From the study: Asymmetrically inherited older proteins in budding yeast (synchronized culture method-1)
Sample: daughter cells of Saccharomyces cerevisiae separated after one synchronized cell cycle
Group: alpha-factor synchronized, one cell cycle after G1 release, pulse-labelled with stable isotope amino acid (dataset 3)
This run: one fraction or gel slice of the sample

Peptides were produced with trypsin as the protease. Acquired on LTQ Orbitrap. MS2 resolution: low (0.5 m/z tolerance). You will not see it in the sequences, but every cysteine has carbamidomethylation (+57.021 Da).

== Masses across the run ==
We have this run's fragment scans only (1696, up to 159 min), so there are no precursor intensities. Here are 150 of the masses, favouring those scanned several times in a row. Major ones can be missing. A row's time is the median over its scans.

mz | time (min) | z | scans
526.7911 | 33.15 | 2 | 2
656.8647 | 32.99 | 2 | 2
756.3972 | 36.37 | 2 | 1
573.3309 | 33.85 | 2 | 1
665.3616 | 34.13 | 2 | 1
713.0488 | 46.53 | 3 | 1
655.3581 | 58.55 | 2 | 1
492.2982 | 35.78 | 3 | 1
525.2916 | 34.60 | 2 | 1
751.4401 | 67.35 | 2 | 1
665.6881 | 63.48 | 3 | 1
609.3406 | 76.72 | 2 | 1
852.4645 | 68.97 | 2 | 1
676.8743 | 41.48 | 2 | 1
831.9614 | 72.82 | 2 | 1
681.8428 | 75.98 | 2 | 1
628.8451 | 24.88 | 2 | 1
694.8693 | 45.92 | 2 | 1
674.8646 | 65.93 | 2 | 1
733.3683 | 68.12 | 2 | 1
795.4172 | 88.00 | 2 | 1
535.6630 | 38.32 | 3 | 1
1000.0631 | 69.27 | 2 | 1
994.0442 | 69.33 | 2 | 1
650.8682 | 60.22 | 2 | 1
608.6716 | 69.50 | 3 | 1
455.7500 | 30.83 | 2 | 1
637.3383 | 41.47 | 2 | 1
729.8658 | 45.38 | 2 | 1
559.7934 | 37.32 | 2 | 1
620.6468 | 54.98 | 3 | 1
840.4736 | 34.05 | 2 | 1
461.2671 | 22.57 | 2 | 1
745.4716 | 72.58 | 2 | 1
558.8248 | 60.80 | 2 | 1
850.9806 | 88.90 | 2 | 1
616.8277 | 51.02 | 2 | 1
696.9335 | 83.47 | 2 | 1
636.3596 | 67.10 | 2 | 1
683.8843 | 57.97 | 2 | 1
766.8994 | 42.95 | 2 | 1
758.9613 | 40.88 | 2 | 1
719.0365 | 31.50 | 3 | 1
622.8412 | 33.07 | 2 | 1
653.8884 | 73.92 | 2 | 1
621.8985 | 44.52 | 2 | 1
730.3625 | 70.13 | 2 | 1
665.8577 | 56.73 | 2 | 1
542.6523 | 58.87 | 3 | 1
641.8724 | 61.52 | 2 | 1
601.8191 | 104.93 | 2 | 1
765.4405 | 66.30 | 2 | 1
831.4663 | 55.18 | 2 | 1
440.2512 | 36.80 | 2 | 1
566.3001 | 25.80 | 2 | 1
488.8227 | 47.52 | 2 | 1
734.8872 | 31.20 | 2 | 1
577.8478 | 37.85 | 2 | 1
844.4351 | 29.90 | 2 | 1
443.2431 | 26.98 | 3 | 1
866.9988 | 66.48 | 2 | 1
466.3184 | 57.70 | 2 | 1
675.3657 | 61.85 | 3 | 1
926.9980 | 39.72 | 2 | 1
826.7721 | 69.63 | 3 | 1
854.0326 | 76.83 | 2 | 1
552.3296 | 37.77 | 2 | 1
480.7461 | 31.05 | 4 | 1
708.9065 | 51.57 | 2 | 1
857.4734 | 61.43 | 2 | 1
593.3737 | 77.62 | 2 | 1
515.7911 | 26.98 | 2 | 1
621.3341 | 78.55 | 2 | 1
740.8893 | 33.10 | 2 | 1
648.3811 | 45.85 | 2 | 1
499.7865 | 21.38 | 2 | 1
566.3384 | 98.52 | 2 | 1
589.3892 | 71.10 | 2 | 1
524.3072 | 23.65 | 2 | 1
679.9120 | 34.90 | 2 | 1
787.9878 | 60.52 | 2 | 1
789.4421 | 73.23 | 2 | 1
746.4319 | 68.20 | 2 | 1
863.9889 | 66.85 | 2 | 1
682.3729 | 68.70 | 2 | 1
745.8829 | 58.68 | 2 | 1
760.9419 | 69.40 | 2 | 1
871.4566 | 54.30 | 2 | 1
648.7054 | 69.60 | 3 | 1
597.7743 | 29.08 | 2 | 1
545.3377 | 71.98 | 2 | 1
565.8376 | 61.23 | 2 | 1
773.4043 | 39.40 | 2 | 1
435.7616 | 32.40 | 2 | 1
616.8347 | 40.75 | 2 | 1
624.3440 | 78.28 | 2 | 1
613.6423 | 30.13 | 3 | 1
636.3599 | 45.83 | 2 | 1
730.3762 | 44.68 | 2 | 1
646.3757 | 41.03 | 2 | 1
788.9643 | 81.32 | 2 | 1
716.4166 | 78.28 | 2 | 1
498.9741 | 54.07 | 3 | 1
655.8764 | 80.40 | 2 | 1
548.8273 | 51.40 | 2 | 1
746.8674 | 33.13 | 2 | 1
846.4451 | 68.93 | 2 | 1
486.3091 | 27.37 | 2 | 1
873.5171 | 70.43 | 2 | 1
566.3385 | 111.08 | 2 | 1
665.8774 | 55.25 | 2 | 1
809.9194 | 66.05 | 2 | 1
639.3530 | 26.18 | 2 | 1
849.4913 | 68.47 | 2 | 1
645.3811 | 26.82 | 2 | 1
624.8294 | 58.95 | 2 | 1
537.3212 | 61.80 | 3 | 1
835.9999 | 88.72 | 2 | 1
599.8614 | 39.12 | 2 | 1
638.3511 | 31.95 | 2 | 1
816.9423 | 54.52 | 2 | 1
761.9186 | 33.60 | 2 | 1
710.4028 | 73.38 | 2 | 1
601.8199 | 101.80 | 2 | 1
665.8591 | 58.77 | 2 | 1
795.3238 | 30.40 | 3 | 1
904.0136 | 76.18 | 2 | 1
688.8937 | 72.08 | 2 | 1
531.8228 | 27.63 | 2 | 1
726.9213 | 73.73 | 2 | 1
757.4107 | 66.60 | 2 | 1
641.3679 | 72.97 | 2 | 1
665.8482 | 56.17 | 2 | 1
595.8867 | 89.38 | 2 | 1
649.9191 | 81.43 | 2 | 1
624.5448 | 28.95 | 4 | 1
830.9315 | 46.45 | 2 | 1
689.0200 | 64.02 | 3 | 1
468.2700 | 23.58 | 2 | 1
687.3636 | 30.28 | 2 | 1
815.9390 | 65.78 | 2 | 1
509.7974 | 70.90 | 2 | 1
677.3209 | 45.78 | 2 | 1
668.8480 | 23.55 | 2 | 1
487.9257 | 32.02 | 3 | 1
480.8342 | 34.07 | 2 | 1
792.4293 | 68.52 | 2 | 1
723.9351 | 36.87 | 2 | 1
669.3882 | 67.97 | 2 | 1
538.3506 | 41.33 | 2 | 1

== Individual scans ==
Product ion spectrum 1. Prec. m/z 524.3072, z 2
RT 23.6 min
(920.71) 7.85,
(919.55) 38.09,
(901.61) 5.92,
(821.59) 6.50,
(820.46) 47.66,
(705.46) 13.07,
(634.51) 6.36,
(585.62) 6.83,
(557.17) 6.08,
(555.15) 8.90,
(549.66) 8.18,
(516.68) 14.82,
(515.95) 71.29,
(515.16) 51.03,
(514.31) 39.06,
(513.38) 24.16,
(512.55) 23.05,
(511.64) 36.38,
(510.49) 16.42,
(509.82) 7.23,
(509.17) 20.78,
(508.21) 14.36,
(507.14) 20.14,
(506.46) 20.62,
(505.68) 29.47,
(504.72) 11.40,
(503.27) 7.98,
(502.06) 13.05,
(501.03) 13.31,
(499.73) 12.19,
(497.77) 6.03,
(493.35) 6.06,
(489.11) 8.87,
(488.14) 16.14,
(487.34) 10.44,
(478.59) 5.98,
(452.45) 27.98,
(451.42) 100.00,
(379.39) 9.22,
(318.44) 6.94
Peak identities: 451.42 b9²⁺ or y9-H2O²⁺, 487.34 a5, 634.51 y6, 705.46 y7, 820.46 y8, 821.59 y8 M+1, 919.55 y9, 920.71 y9 M+1
Ranked matches: {"KVDATTITAK": 0.99}

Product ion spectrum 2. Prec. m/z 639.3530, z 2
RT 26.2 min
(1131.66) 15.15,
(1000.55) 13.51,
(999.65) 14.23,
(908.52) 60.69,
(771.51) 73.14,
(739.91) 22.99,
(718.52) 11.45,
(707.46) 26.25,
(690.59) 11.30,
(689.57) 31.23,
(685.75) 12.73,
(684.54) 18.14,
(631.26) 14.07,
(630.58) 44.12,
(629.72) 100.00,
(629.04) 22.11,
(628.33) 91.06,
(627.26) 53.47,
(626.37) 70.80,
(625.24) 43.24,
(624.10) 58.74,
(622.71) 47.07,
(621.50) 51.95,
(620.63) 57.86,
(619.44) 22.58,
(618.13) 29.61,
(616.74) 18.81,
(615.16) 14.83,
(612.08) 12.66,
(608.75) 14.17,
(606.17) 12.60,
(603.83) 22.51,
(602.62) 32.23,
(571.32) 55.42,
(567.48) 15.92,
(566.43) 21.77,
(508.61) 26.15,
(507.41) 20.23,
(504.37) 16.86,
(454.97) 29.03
Peak identities: 454.97 y8²⁺, 504.37 y9²⁺, 507.41 b5, 566.43 b11²⁺ or a6, 571.32 y5, 684.54 y6, 707.46 b7, 771.51 y7, 908.52 y8, 1131.66 b11
Ranked matches: {"GNVVHSLPQQAK": 0.99}

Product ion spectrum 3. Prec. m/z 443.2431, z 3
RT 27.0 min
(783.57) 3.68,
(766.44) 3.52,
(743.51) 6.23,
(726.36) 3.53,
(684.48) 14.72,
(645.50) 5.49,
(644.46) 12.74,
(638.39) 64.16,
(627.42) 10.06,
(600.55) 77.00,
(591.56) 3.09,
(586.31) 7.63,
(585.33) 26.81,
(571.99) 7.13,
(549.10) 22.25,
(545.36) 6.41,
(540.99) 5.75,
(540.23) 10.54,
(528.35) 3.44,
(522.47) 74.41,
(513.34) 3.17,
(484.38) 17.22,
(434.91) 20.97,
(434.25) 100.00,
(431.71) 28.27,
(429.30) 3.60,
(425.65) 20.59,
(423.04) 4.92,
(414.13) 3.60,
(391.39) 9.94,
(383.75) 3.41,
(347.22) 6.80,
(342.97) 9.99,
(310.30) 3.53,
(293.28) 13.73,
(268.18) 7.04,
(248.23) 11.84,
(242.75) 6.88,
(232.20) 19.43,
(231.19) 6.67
Peak identities: 232.20 y2, 242.75 y4²⁺, 268.18 b3-NH3, 293.28 y5²⁺, 342.97 y6²⁺, 347.22 y3, 423.04 b8²⁺, 484.38 y4, 513.34 y9-H2O²⁺, 522.47 y9²⁺, 528.35 b5-NH3, 545.36 b5, 549.10 b10²⁺, 571.99 y10²⁺, 585.33 y5, 586.31 y5 M+1, 600.55 y11²⁺, 627.42 b6-NH3, 644.46 b6, 645.50 b6 M+1, 684.48 y6, 743.51 b7, 766.44 y7-NH3, 783.57 y7
Ranked matches: {"KGVPYVVTHDGR": 0.99}

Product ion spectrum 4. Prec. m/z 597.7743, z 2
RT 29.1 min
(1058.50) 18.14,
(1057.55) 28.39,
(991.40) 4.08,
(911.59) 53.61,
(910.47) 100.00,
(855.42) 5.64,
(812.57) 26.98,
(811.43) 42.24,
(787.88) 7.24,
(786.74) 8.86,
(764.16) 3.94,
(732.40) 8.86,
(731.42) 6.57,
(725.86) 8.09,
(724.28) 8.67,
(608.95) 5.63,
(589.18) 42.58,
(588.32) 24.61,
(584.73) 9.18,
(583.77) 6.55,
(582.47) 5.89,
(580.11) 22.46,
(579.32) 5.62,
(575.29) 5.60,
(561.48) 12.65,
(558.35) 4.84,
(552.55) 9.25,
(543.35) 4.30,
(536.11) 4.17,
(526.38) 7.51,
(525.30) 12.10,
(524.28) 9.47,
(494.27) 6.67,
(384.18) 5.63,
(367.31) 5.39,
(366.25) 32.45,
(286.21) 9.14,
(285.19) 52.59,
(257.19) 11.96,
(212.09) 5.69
Peak identities: 257.19 a2, 285.19 b2, 366.25 b3-H2O, 367.31 b3-H2O M+1, 384.18 b3, 524.28 y4, 558.35 b5, 589.18 parent-H2O²⁺, 724.28 y6, 811.43 y7, 812.57 y7 M+1, 910.47 y8, 911.59 y8 M+1, 991.40 b8, 1057.55 y9, 1058.50 y9 M+1
Ranked matches: {"HFVSSICCGK": 0.99}

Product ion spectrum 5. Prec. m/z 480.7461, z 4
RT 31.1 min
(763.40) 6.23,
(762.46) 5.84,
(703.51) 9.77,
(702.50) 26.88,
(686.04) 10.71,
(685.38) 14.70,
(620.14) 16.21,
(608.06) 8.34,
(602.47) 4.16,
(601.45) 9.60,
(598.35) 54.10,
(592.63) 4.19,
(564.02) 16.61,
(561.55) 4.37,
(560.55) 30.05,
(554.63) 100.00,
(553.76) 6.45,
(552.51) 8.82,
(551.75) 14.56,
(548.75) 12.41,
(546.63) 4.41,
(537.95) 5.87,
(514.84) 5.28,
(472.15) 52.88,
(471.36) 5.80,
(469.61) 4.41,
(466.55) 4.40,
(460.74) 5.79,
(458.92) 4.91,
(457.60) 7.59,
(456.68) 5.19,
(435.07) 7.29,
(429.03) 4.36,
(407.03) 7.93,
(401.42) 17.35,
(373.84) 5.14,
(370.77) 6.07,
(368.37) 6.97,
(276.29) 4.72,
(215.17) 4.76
Peak identities: 276.29 b5²⁺, 471.36 y4-NH3, 554.63 y15³⁺, 560.55 b10²⁺, 598.35 y16³⁺, 601.45 y5, 602.47 y5 M+1, 620.14 y11²⁺, 685.38 y12²⁺ or y6-NH3, 702.50 y6, 703.51 y6 M+1
Ranked matches: {"KMPGHMGNEHVTIQNVK": 0.99}

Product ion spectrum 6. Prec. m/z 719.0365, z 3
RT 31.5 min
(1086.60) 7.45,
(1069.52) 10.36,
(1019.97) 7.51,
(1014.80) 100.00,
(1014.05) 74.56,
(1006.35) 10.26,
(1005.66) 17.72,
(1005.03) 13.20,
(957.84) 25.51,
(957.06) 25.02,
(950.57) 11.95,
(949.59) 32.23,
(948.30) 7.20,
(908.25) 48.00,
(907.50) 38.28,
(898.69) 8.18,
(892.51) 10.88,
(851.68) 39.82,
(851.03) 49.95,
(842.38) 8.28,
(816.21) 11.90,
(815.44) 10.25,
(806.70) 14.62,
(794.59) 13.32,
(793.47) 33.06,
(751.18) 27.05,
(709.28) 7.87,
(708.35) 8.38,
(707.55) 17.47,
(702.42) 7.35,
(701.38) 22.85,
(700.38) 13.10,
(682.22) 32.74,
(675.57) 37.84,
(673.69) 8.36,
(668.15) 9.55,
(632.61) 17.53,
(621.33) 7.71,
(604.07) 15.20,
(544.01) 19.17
Peak identities: 544.01 y11²⁺ or y17³⁺, 604.07 b12²⁺, 621.33 y6, 682.22 b14²⁺, 700.38 y15²⁺, 751.18 y16²⁺, 793.47 y8, 794.59 y8 M+1, 815.44 y17²⁺, 851.03 y18²⁺, 892.51 y9, 907.50 y19²⁺, 949.59 y10, 950.57 y10 M+1, 957.06 y20²⁺, 1005.03 b21²⁺ or y21-H2O²⁺, 1014.05 y21²⁺, 1069.52 b11, 1086.60 y11
Ranked matches: {"KNVIAETGAGQHGVATATACAK": 0.99}

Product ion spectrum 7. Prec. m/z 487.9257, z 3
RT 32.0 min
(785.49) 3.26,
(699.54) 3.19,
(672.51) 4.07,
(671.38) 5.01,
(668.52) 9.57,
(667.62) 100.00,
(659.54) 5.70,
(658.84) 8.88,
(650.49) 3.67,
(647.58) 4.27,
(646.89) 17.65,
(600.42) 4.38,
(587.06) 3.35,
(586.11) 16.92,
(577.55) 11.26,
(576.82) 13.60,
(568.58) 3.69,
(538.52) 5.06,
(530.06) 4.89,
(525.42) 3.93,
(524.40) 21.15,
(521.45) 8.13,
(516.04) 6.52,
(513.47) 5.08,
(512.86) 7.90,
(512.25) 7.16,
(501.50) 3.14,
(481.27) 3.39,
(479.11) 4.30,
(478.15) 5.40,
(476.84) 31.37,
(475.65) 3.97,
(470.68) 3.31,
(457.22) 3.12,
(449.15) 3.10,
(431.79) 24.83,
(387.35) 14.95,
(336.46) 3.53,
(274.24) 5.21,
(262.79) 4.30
Peak identities: 336.46 y5²⁺, 387.35 y3, 521.45 y8²⁺, 524.40 y4, 525.42 y4 M+1, 538.52 b8²⁺, 576.82 y9-H2O²⁺, 586.11 y9²⁺ or b9-H2O²⁺, 667.62 y10²⁺, 671.38 y5, 785.49 y6
Ranked matches: {"KYEQQNFHLVR": 0.99}

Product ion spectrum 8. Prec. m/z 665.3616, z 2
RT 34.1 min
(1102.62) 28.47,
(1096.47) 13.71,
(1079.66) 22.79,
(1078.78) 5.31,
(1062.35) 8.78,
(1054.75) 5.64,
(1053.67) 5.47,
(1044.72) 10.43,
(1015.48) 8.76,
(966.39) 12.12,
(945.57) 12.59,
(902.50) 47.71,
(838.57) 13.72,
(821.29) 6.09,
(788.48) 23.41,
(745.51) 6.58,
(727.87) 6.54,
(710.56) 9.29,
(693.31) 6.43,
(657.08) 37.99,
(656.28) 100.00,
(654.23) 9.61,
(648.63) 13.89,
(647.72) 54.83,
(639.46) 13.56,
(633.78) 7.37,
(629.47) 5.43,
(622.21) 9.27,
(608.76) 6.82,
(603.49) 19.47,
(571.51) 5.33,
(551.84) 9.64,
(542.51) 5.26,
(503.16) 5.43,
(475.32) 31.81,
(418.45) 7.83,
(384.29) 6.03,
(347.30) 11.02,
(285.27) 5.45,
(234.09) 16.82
Peak identities: 234.09 y2, 347.30 y3, 418.45 y4, 475.32 y5, 542.51 b5, 551.84 y11²⁺, 603.49 y6, 608.76 y12²⁺, 639.46 b6-NH3, 788.48 y8, 838.57 b8-NH3, 902.50 y9, 966.39 b10-NH3, 1015.48 y10, 1078.78 b11-H2O, 1079.66 b11-NH3, 1096.47 b11, 1102.62 y11
Ranked matches: {"LNSLNNAQGAISK": 0.99}

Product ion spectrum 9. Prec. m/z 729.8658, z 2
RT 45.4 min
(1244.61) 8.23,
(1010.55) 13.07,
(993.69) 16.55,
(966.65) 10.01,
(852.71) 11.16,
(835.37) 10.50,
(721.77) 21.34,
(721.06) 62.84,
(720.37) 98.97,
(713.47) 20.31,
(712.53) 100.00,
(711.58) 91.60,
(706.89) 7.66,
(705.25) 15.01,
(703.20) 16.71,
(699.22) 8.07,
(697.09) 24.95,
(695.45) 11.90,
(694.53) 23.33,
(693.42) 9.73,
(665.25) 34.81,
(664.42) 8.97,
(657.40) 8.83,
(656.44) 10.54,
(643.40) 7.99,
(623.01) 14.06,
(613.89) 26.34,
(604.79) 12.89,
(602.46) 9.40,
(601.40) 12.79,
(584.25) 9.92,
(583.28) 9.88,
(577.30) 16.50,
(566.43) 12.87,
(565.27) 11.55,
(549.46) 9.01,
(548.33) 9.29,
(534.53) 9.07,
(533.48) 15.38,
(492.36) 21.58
Peak identities: 577.30 y6, 623.01 y12²⁺, 705.25 y7, 720.37 parent-H2O²⁺, 835.37 y8-NH3, 1010.55 y10, 1244.61 y12
Ranked matches: {"ITSFGTFQSSANAK": 0.90}

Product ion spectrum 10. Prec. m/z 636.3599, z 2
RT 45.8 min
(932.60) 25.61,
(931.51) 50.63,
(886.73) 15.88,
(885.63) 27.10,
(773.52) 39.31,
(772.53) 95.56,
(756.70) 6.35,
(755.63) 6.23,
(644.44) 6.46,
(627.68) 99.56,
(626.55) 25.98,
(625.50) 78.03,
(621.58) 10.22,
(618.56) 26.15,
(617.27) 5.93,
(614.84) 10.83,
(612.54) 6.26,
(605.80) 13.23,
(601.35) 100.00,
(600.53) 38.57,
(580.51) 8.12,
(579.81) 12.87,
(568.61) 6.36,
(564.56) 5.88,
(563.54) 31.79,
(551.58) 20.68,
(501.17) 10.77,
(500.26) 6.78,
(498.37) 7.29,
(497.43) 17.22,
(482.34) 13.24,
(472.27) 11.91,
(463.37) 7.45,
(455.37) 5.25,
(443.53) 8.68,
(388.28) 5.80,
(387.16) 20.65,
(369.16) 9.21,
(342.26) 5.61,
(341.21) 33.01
Peak identities: 341.21 y3, 369.16 b4-H2O, 387.16 b4, 388.28 b4 M+1, 443.53 y8²⁺, 472.27 a5, 482.34 b5-H2O, 497.43 y4, 498.37 y4 M+1, 500.26 b5, 501.17 y9²⁺, 551.58 y10²⁺, 563.54 b11²⁺, 568.61 y5, 579.81 y11²⁺, 625.50 y6, 626.55 y6 M+1, 627.68 parent-H2O²⁺, 755.63 y7-NH3, 772.53 y7, 773.52 y7 M+1, 885.63 y8, 886.73 y8 M+1, 931.51 b9, 932.60 b9 M+1
Ranked matches: {"IGTDIFGARPPK": 0.99}

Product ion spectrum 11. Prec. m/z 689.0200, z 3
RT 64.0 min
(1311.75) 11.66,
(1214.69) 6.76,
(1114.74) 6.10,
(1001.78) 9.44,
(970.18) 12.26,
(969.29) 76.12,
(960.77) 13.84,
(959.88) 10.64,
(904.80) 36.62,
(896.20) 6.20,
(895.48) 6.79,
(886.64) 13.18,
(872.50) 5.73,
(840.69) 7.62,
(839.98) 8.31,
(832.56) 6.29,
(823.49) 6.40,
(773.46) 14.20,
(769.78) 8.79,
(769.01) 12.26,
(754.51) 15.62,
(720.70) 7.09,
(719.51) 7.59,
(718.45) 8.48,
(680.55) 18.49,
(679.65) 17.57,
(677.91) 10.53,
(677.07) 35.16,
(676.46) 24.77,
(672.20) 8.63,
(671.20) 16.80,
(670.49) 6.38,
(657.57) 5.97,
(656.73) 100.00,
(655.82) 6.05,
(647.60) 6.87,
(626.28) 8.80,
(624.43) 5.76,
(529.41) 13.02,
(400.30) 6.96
Peak identities: 529.41 b5, 626.28 y6 or b6, 656.73 y13²⁺, 754.51 b7, 769.01 y15²⁺, 773.46 y7, 823.49 a8, 839.98 y17²⁺, 872.50 y8, 895.48 y18-H2O²⁺, 904.80 y18²⁺, 959.88 b19²⁺ or y19-H2O²⁺, 969.29 y19²⁺, 1214.69 y12, 1311.75 y13
Ranked matches: {"KEEAAPKPPSSAVFSMFGGK": 0.99}

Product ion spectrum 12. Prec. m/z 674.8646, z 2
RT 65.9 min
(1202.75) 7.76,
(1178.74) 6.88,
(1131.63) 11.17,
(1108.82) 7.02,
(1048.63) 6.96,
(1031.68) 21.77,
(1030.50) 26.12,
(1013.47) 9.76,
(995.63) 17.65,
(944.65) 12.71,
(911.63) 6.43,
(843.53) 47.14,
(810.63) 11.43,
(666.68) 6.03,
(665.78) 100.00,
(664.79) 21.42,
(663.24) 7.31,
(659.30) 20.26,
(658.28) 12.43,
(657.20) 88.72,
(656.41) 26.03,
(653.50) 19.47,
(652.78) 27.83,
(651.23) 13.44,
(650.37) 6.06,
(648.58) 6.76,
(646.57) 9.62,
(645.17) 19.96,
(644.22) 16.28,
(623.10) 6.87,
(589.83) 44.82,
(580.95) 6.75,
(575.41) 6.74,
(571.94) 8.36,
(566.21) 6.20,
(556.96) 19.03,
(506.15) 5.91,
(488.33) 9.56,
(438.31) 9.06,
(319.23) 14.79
Peak identities: 438.31 y4, 488.33 b5-H2O, 506.15 b5, 566.21 y5, 580.95 y10-H2O²⁺, 589.83 y10²⁺, 646.57 y11²⁺, 665.78 parent-H2O²⁺, 843.53 y7, 911.63 b8, 944.65 y8
Ranked matches: {"GIFSTYNQLTAK[+6.0201]": 0.99}

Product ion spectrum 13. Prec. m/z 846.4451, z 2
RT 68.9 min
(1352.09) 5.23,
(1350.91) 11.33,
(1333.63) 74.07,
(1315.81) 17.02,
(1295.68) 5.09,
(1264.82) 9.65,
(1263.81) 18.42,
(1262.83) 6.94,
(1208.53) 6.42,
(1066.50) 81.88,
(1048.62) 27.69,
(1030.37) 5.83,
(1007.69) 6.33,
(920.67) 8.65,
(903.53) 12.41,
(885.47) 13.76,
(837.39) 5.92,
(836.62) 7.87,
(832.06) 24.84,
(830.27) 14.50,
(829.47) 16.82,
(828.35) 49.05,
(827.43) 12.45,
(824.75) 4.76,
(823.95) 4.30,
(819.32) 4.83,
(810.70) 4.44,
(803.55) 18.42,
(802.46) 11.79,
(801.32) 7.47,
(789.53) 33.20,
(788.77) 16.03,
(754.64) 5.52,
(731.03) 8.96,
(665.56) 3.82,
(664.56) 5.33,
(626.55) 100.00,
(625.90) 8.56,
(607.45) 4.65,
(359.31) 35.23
Peak identities: 359.31 y3, 626.55 y6, 789.53 y7, 885.47 b10-H2O, 903.53 b10, 920.67 y8, 1007.69 y9, 1048.62 b11-H2O, 1066.50 b11, 1208.53 y12, 1295.68 y13, 1315.81 b14-H2O, 1333.63 b14
Ranked matches: {"AIVLSGGSSMYPGLPSR": 0.99}

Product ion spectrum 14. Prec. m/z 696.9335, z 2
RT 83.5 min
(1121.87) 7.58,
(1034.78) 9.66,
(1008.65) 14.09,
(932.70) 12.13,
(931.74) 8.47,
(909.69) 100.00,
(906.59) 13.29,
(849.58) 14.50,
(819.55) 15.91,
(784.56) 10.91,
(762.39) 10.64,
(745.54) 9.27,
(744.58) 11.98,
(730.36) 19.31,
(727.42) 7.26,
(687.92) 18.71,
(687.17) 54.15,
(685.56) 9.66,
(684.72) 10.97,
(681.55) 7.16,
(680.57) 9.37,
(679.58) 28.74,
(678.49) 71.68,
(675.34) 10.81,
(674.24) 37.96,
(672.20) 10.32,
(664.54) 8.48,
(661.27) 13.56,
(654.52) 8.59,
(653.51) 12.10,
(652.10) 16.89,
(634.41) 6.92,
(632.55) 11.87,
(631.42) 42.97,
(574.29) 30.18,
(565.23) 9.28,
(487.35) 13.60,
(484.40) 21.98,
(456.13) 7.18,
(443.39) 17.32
Peak identities: 484.40 b5, 487.35 y4, 906.59 b9, 909.69 y8, 1008.65 y9, 1034.78 b10, 1121.87 y10
Ranked matches: {"TGLIVPVLLQPSR": 0.99}

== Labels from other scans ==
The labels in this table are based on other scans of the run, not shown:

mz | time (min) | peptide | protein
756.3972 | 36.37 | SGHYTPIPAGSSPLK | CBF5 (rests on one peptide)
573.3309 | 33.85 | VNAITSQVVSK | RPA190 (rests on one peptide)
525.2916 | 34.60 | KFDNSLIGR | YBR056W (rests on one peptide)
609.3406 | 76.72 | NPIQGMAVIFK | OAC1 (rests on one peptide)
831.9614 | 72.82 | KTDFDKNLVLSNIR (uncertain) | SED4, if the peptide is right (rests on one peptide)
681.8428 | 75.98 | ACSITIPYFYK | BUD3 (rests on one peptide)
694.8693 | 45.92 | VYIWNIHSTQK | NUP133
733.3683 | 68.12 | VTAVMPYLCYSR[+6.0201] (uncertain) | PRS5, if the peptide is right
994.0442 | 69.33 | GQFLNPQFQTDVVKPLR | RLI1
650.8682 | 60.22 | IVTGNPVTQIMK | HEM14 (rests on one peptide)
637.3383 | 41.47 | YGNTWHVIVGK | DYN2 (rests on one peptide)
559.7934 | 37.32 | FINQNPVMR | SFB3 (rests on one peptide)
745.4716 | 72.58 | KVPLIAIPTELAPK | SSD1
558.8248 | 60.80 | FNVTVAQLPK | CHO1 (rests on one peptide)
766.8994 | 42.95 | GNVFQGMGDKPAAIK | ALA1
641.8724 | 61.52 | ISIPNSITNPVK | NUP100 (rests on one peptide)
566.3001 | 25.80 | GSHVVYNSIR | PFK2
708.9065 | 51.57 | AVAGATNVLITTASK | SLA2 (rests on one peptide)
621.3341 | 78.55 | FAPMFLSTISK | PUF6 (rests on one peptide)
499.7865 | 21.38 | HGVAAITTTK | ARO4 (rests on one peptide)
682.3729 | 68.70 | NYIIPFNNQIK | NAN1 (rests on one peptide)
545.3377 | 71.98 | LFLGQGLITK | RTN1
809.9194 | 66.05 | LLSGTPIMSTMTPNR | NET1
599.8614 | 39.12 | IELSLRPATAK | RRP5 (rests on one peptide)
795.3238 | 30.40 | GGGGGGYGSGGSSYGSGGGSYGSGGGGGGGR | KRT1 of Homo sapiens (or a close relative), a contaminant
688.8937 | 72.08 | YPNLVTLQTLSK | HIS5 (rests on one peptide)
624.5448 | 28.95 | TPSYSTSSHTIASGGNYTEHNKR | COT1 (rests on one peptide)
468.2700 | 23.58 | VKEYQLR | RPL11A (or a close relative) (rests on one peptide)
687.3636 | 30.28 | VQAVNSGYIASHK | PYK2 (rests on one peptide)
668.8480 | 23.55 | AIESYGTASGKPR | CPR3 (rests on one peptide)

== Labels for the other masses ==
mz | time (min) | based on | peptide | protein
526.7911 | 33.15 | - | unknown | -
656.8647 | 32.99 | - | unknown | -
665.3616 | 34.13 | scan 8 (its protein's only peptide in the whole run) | LNSLNNAQGAISK | EMC5 (rests on one peptide)
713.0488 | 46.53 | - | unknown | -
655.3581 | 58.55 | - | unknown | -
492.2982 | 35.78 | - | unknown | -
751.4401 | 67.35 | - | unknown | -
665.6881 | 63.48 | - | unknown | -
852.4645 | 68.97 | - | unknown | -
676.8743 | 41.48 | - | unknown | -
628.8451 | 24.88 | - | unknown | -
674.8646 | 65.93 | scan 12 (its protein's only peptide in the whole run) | GIFSTYNQLTAK[+6.0201] | YET1 (rests on one peptide)
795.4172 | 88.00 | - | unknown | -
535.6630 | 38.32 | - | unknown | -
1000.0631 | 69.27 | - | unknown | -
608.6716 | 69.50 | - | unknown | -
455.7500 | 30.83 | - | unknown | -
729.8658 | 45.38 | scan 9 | ITSFGTFQSSANAK | SEN1
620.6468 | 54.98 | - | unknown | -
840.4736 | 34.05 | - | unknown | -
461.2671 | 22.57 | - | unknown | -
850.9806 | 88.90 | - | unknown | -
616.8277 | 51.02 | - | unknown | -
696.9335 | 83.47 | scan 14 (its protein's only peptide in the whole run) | TGLIVPVLLQPSR | SST2 (rests on one peptide)
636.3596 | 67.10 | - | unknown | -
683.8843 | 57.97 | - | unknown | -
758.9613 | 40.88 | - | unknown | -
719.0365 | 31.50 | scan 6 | KNVIAETGAGQHGVATATACAK | TRP5
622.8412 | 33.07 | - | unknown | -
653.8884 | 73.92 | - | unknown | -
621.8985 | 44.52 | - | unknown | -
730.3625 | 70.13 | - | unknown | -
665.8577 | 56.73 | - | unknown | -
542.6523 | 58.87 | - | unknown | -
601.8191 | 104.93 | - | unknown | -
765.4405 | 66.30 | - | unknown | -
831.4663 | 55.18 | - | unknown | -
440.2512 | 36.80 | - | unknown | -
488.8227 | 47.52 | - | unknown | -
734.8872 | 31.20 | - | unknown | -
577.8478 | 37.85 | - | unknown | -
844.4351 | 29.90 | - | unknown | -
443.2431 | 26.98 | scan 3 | KGVPYVVTHDGR | RPS4B
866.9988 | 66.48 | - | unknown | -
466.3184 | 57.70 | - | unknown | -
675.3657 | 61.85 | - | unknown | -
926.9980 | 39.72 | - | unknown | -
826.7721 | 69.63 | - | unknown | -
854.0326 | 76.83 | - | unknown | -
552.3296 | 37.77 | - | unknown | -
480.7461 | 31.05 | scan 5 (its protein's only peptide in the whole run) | KMPGHMGNEHVTIQNVK | MRPL9 (rests on one peptide)
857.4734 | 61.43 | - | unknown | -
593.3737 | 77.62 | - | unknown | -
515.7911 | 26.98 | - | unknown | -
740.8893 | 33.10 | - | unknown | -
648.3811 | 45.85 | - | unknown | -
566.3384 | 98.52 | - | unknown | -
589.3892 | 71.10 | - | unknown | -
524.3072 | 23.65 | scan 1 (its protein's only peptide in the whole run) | KVDATTITAK | NDE1 (rests on one peptide)
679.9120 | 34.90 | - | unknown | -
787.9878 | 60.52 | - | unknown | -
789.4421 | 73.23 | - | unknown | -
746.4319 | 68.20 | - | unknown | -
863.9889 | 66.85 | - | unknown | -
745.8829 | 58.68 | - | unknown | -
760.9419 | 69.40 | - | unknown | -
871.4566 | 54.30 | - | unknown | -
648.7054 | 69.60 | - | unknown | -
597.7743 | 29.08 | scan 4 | HFVSSICCGK | TRM82
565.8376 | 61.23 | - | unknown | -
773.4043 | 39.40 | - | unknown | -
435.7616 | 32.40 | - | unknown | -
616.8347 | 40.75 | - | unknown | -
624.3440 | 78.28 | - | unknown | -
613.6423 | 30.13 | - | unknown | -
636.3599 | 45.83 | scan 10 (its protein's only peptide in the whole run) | IGTDIFGARPPK | YBL036C (rests on one peptide)
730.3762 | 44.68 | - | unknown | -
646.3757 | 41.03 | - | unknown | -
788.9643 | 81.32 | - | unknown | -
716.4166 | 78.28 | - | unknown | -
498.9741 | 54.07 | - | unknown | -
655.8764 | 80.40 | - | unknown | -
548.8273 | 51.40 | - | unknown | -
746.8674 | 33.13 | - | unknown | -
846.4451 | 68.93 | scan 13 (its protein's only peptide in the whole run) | AIVLSGGSSMYPGLPSR | ARP2 (rests on one peptide)
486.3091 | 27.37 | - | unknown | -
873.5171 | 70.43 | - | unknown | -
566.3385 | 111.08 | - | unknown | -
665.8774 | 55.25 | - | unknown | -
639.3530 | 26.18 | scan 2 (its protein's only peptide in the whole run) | GNVVHSLPQQAK | YGR054W (rests on one peptide)
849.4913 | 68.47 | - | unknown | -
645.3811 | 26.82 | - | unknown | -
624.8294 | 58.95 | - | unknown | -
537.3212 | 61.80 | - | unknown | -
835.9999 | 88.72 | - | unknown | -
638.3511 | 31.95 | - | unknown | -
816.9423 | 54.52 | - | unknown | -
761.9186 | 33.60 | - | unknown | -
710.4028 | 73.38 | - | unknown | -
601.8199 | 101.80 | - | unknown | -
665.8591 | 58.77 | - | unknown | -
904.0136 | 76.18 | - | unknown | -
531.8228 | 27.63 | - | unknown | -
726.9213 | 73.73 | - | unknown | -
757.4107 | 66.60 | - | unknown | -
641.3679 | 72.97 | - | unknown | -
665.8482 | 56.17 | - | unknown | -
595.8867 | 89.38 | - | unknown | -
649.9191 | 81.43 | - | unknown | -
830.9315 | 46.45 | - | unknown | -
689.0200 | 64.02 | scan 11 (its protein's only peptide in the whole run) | KEEAAPKPPSSAVFSMFGGK | YRB1 (rests on one peptide)
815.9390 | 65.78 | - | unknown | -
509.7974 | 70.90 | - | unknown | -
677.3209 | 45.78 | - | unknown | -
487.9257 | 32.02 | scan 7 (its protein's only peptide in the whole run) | KYEQQNFHLVR | DCS1 (rests on one peptide)
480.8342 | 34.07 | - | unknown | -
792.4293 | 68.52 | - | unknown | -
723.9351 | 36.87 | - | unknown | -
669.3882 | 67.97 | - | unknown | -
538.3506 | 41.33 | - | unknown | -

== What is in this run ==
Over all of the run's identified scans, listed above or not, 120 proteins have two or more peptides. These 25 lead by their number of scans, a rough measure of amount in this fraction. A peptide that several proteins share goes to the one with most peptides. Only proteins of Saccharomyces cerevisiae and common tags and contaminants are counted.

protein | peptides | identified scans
Glyceraldehyde-3-phosphate dehydrogenase 3 (TDH3, P00359) (or a close relative) | 2 | 61
Pyruvate kinase 1 (CDC19, P00549) | 3 | 48
Fructose-bisphosphate aldolase (FBA1, P14540) | 3 | 44
Alcohol dehydrogenase 1 (ADH1, P00330) | 2 | 44
Peptidyl-prolyl cis-trans isomerase (CPR1, P14832) | 3 | 34
Small ribosomal subunit protein uS13A (RPS18A, P0CX55) | 2 | 29
Large ribosomal subunit protein uL4A (RPL4A, P10664) | 3 | 23
Triosephosphate isomerase (TPI1, P00942) | 3 | 20
Import motor subunit, mitochondrial (SSC1, P0CS90) | 4 | 18
Magnesium-activated aldehyde dehydrogenase, cytosolic (ALD6, P54115) | 2 | 18
Nucleoporin NSP1 (NSP1, P14907) | 7 | 8
Small ribosomal subunit protein uS4B (RPS9B, P05755) (or a close relative) | 4 | 8
Small ribosomal subunit protein uS2B (RPS0B, P46654) (or a close relative) | 2 | 8
Fatty acid synthase subunit alpha (FAS2, P19097) | 7 | 7
Fatty acid synthase subunit beta (FAS1, P07149) | 5 | 7
Pyruvate decarboxylase isozyme 1 (PDC1, P06169) | 3 | 7
Large ribosomal subunit protein uL30A (RPL7A, P05737) (or a close relative) | 2 | 7
Elongation factor 3A (YEF3, P16521) | 5 | 6
Acetyl-CoA carboxylase (ACC1, Q00955) | 5 | 5
Polyadenylate-binding protein, cytoplasmic and nuclear (PAB1, P04147) | 4 | 5
Small ribosomal subunit protein uS7 (RPS5, P26783) | 4 | 5
Small ribosomal subunit protein uS15 (RPS13, P05756) | 2 | 5
Enolase 2 (ENO2, P00925) | 2 | 5
Nuclear segregation protein BFR1 (BFR1, P38934) | 4 | 4
Putative proline--tRNA ligase YHR020W (YHR020W, P38708) | 4 | 4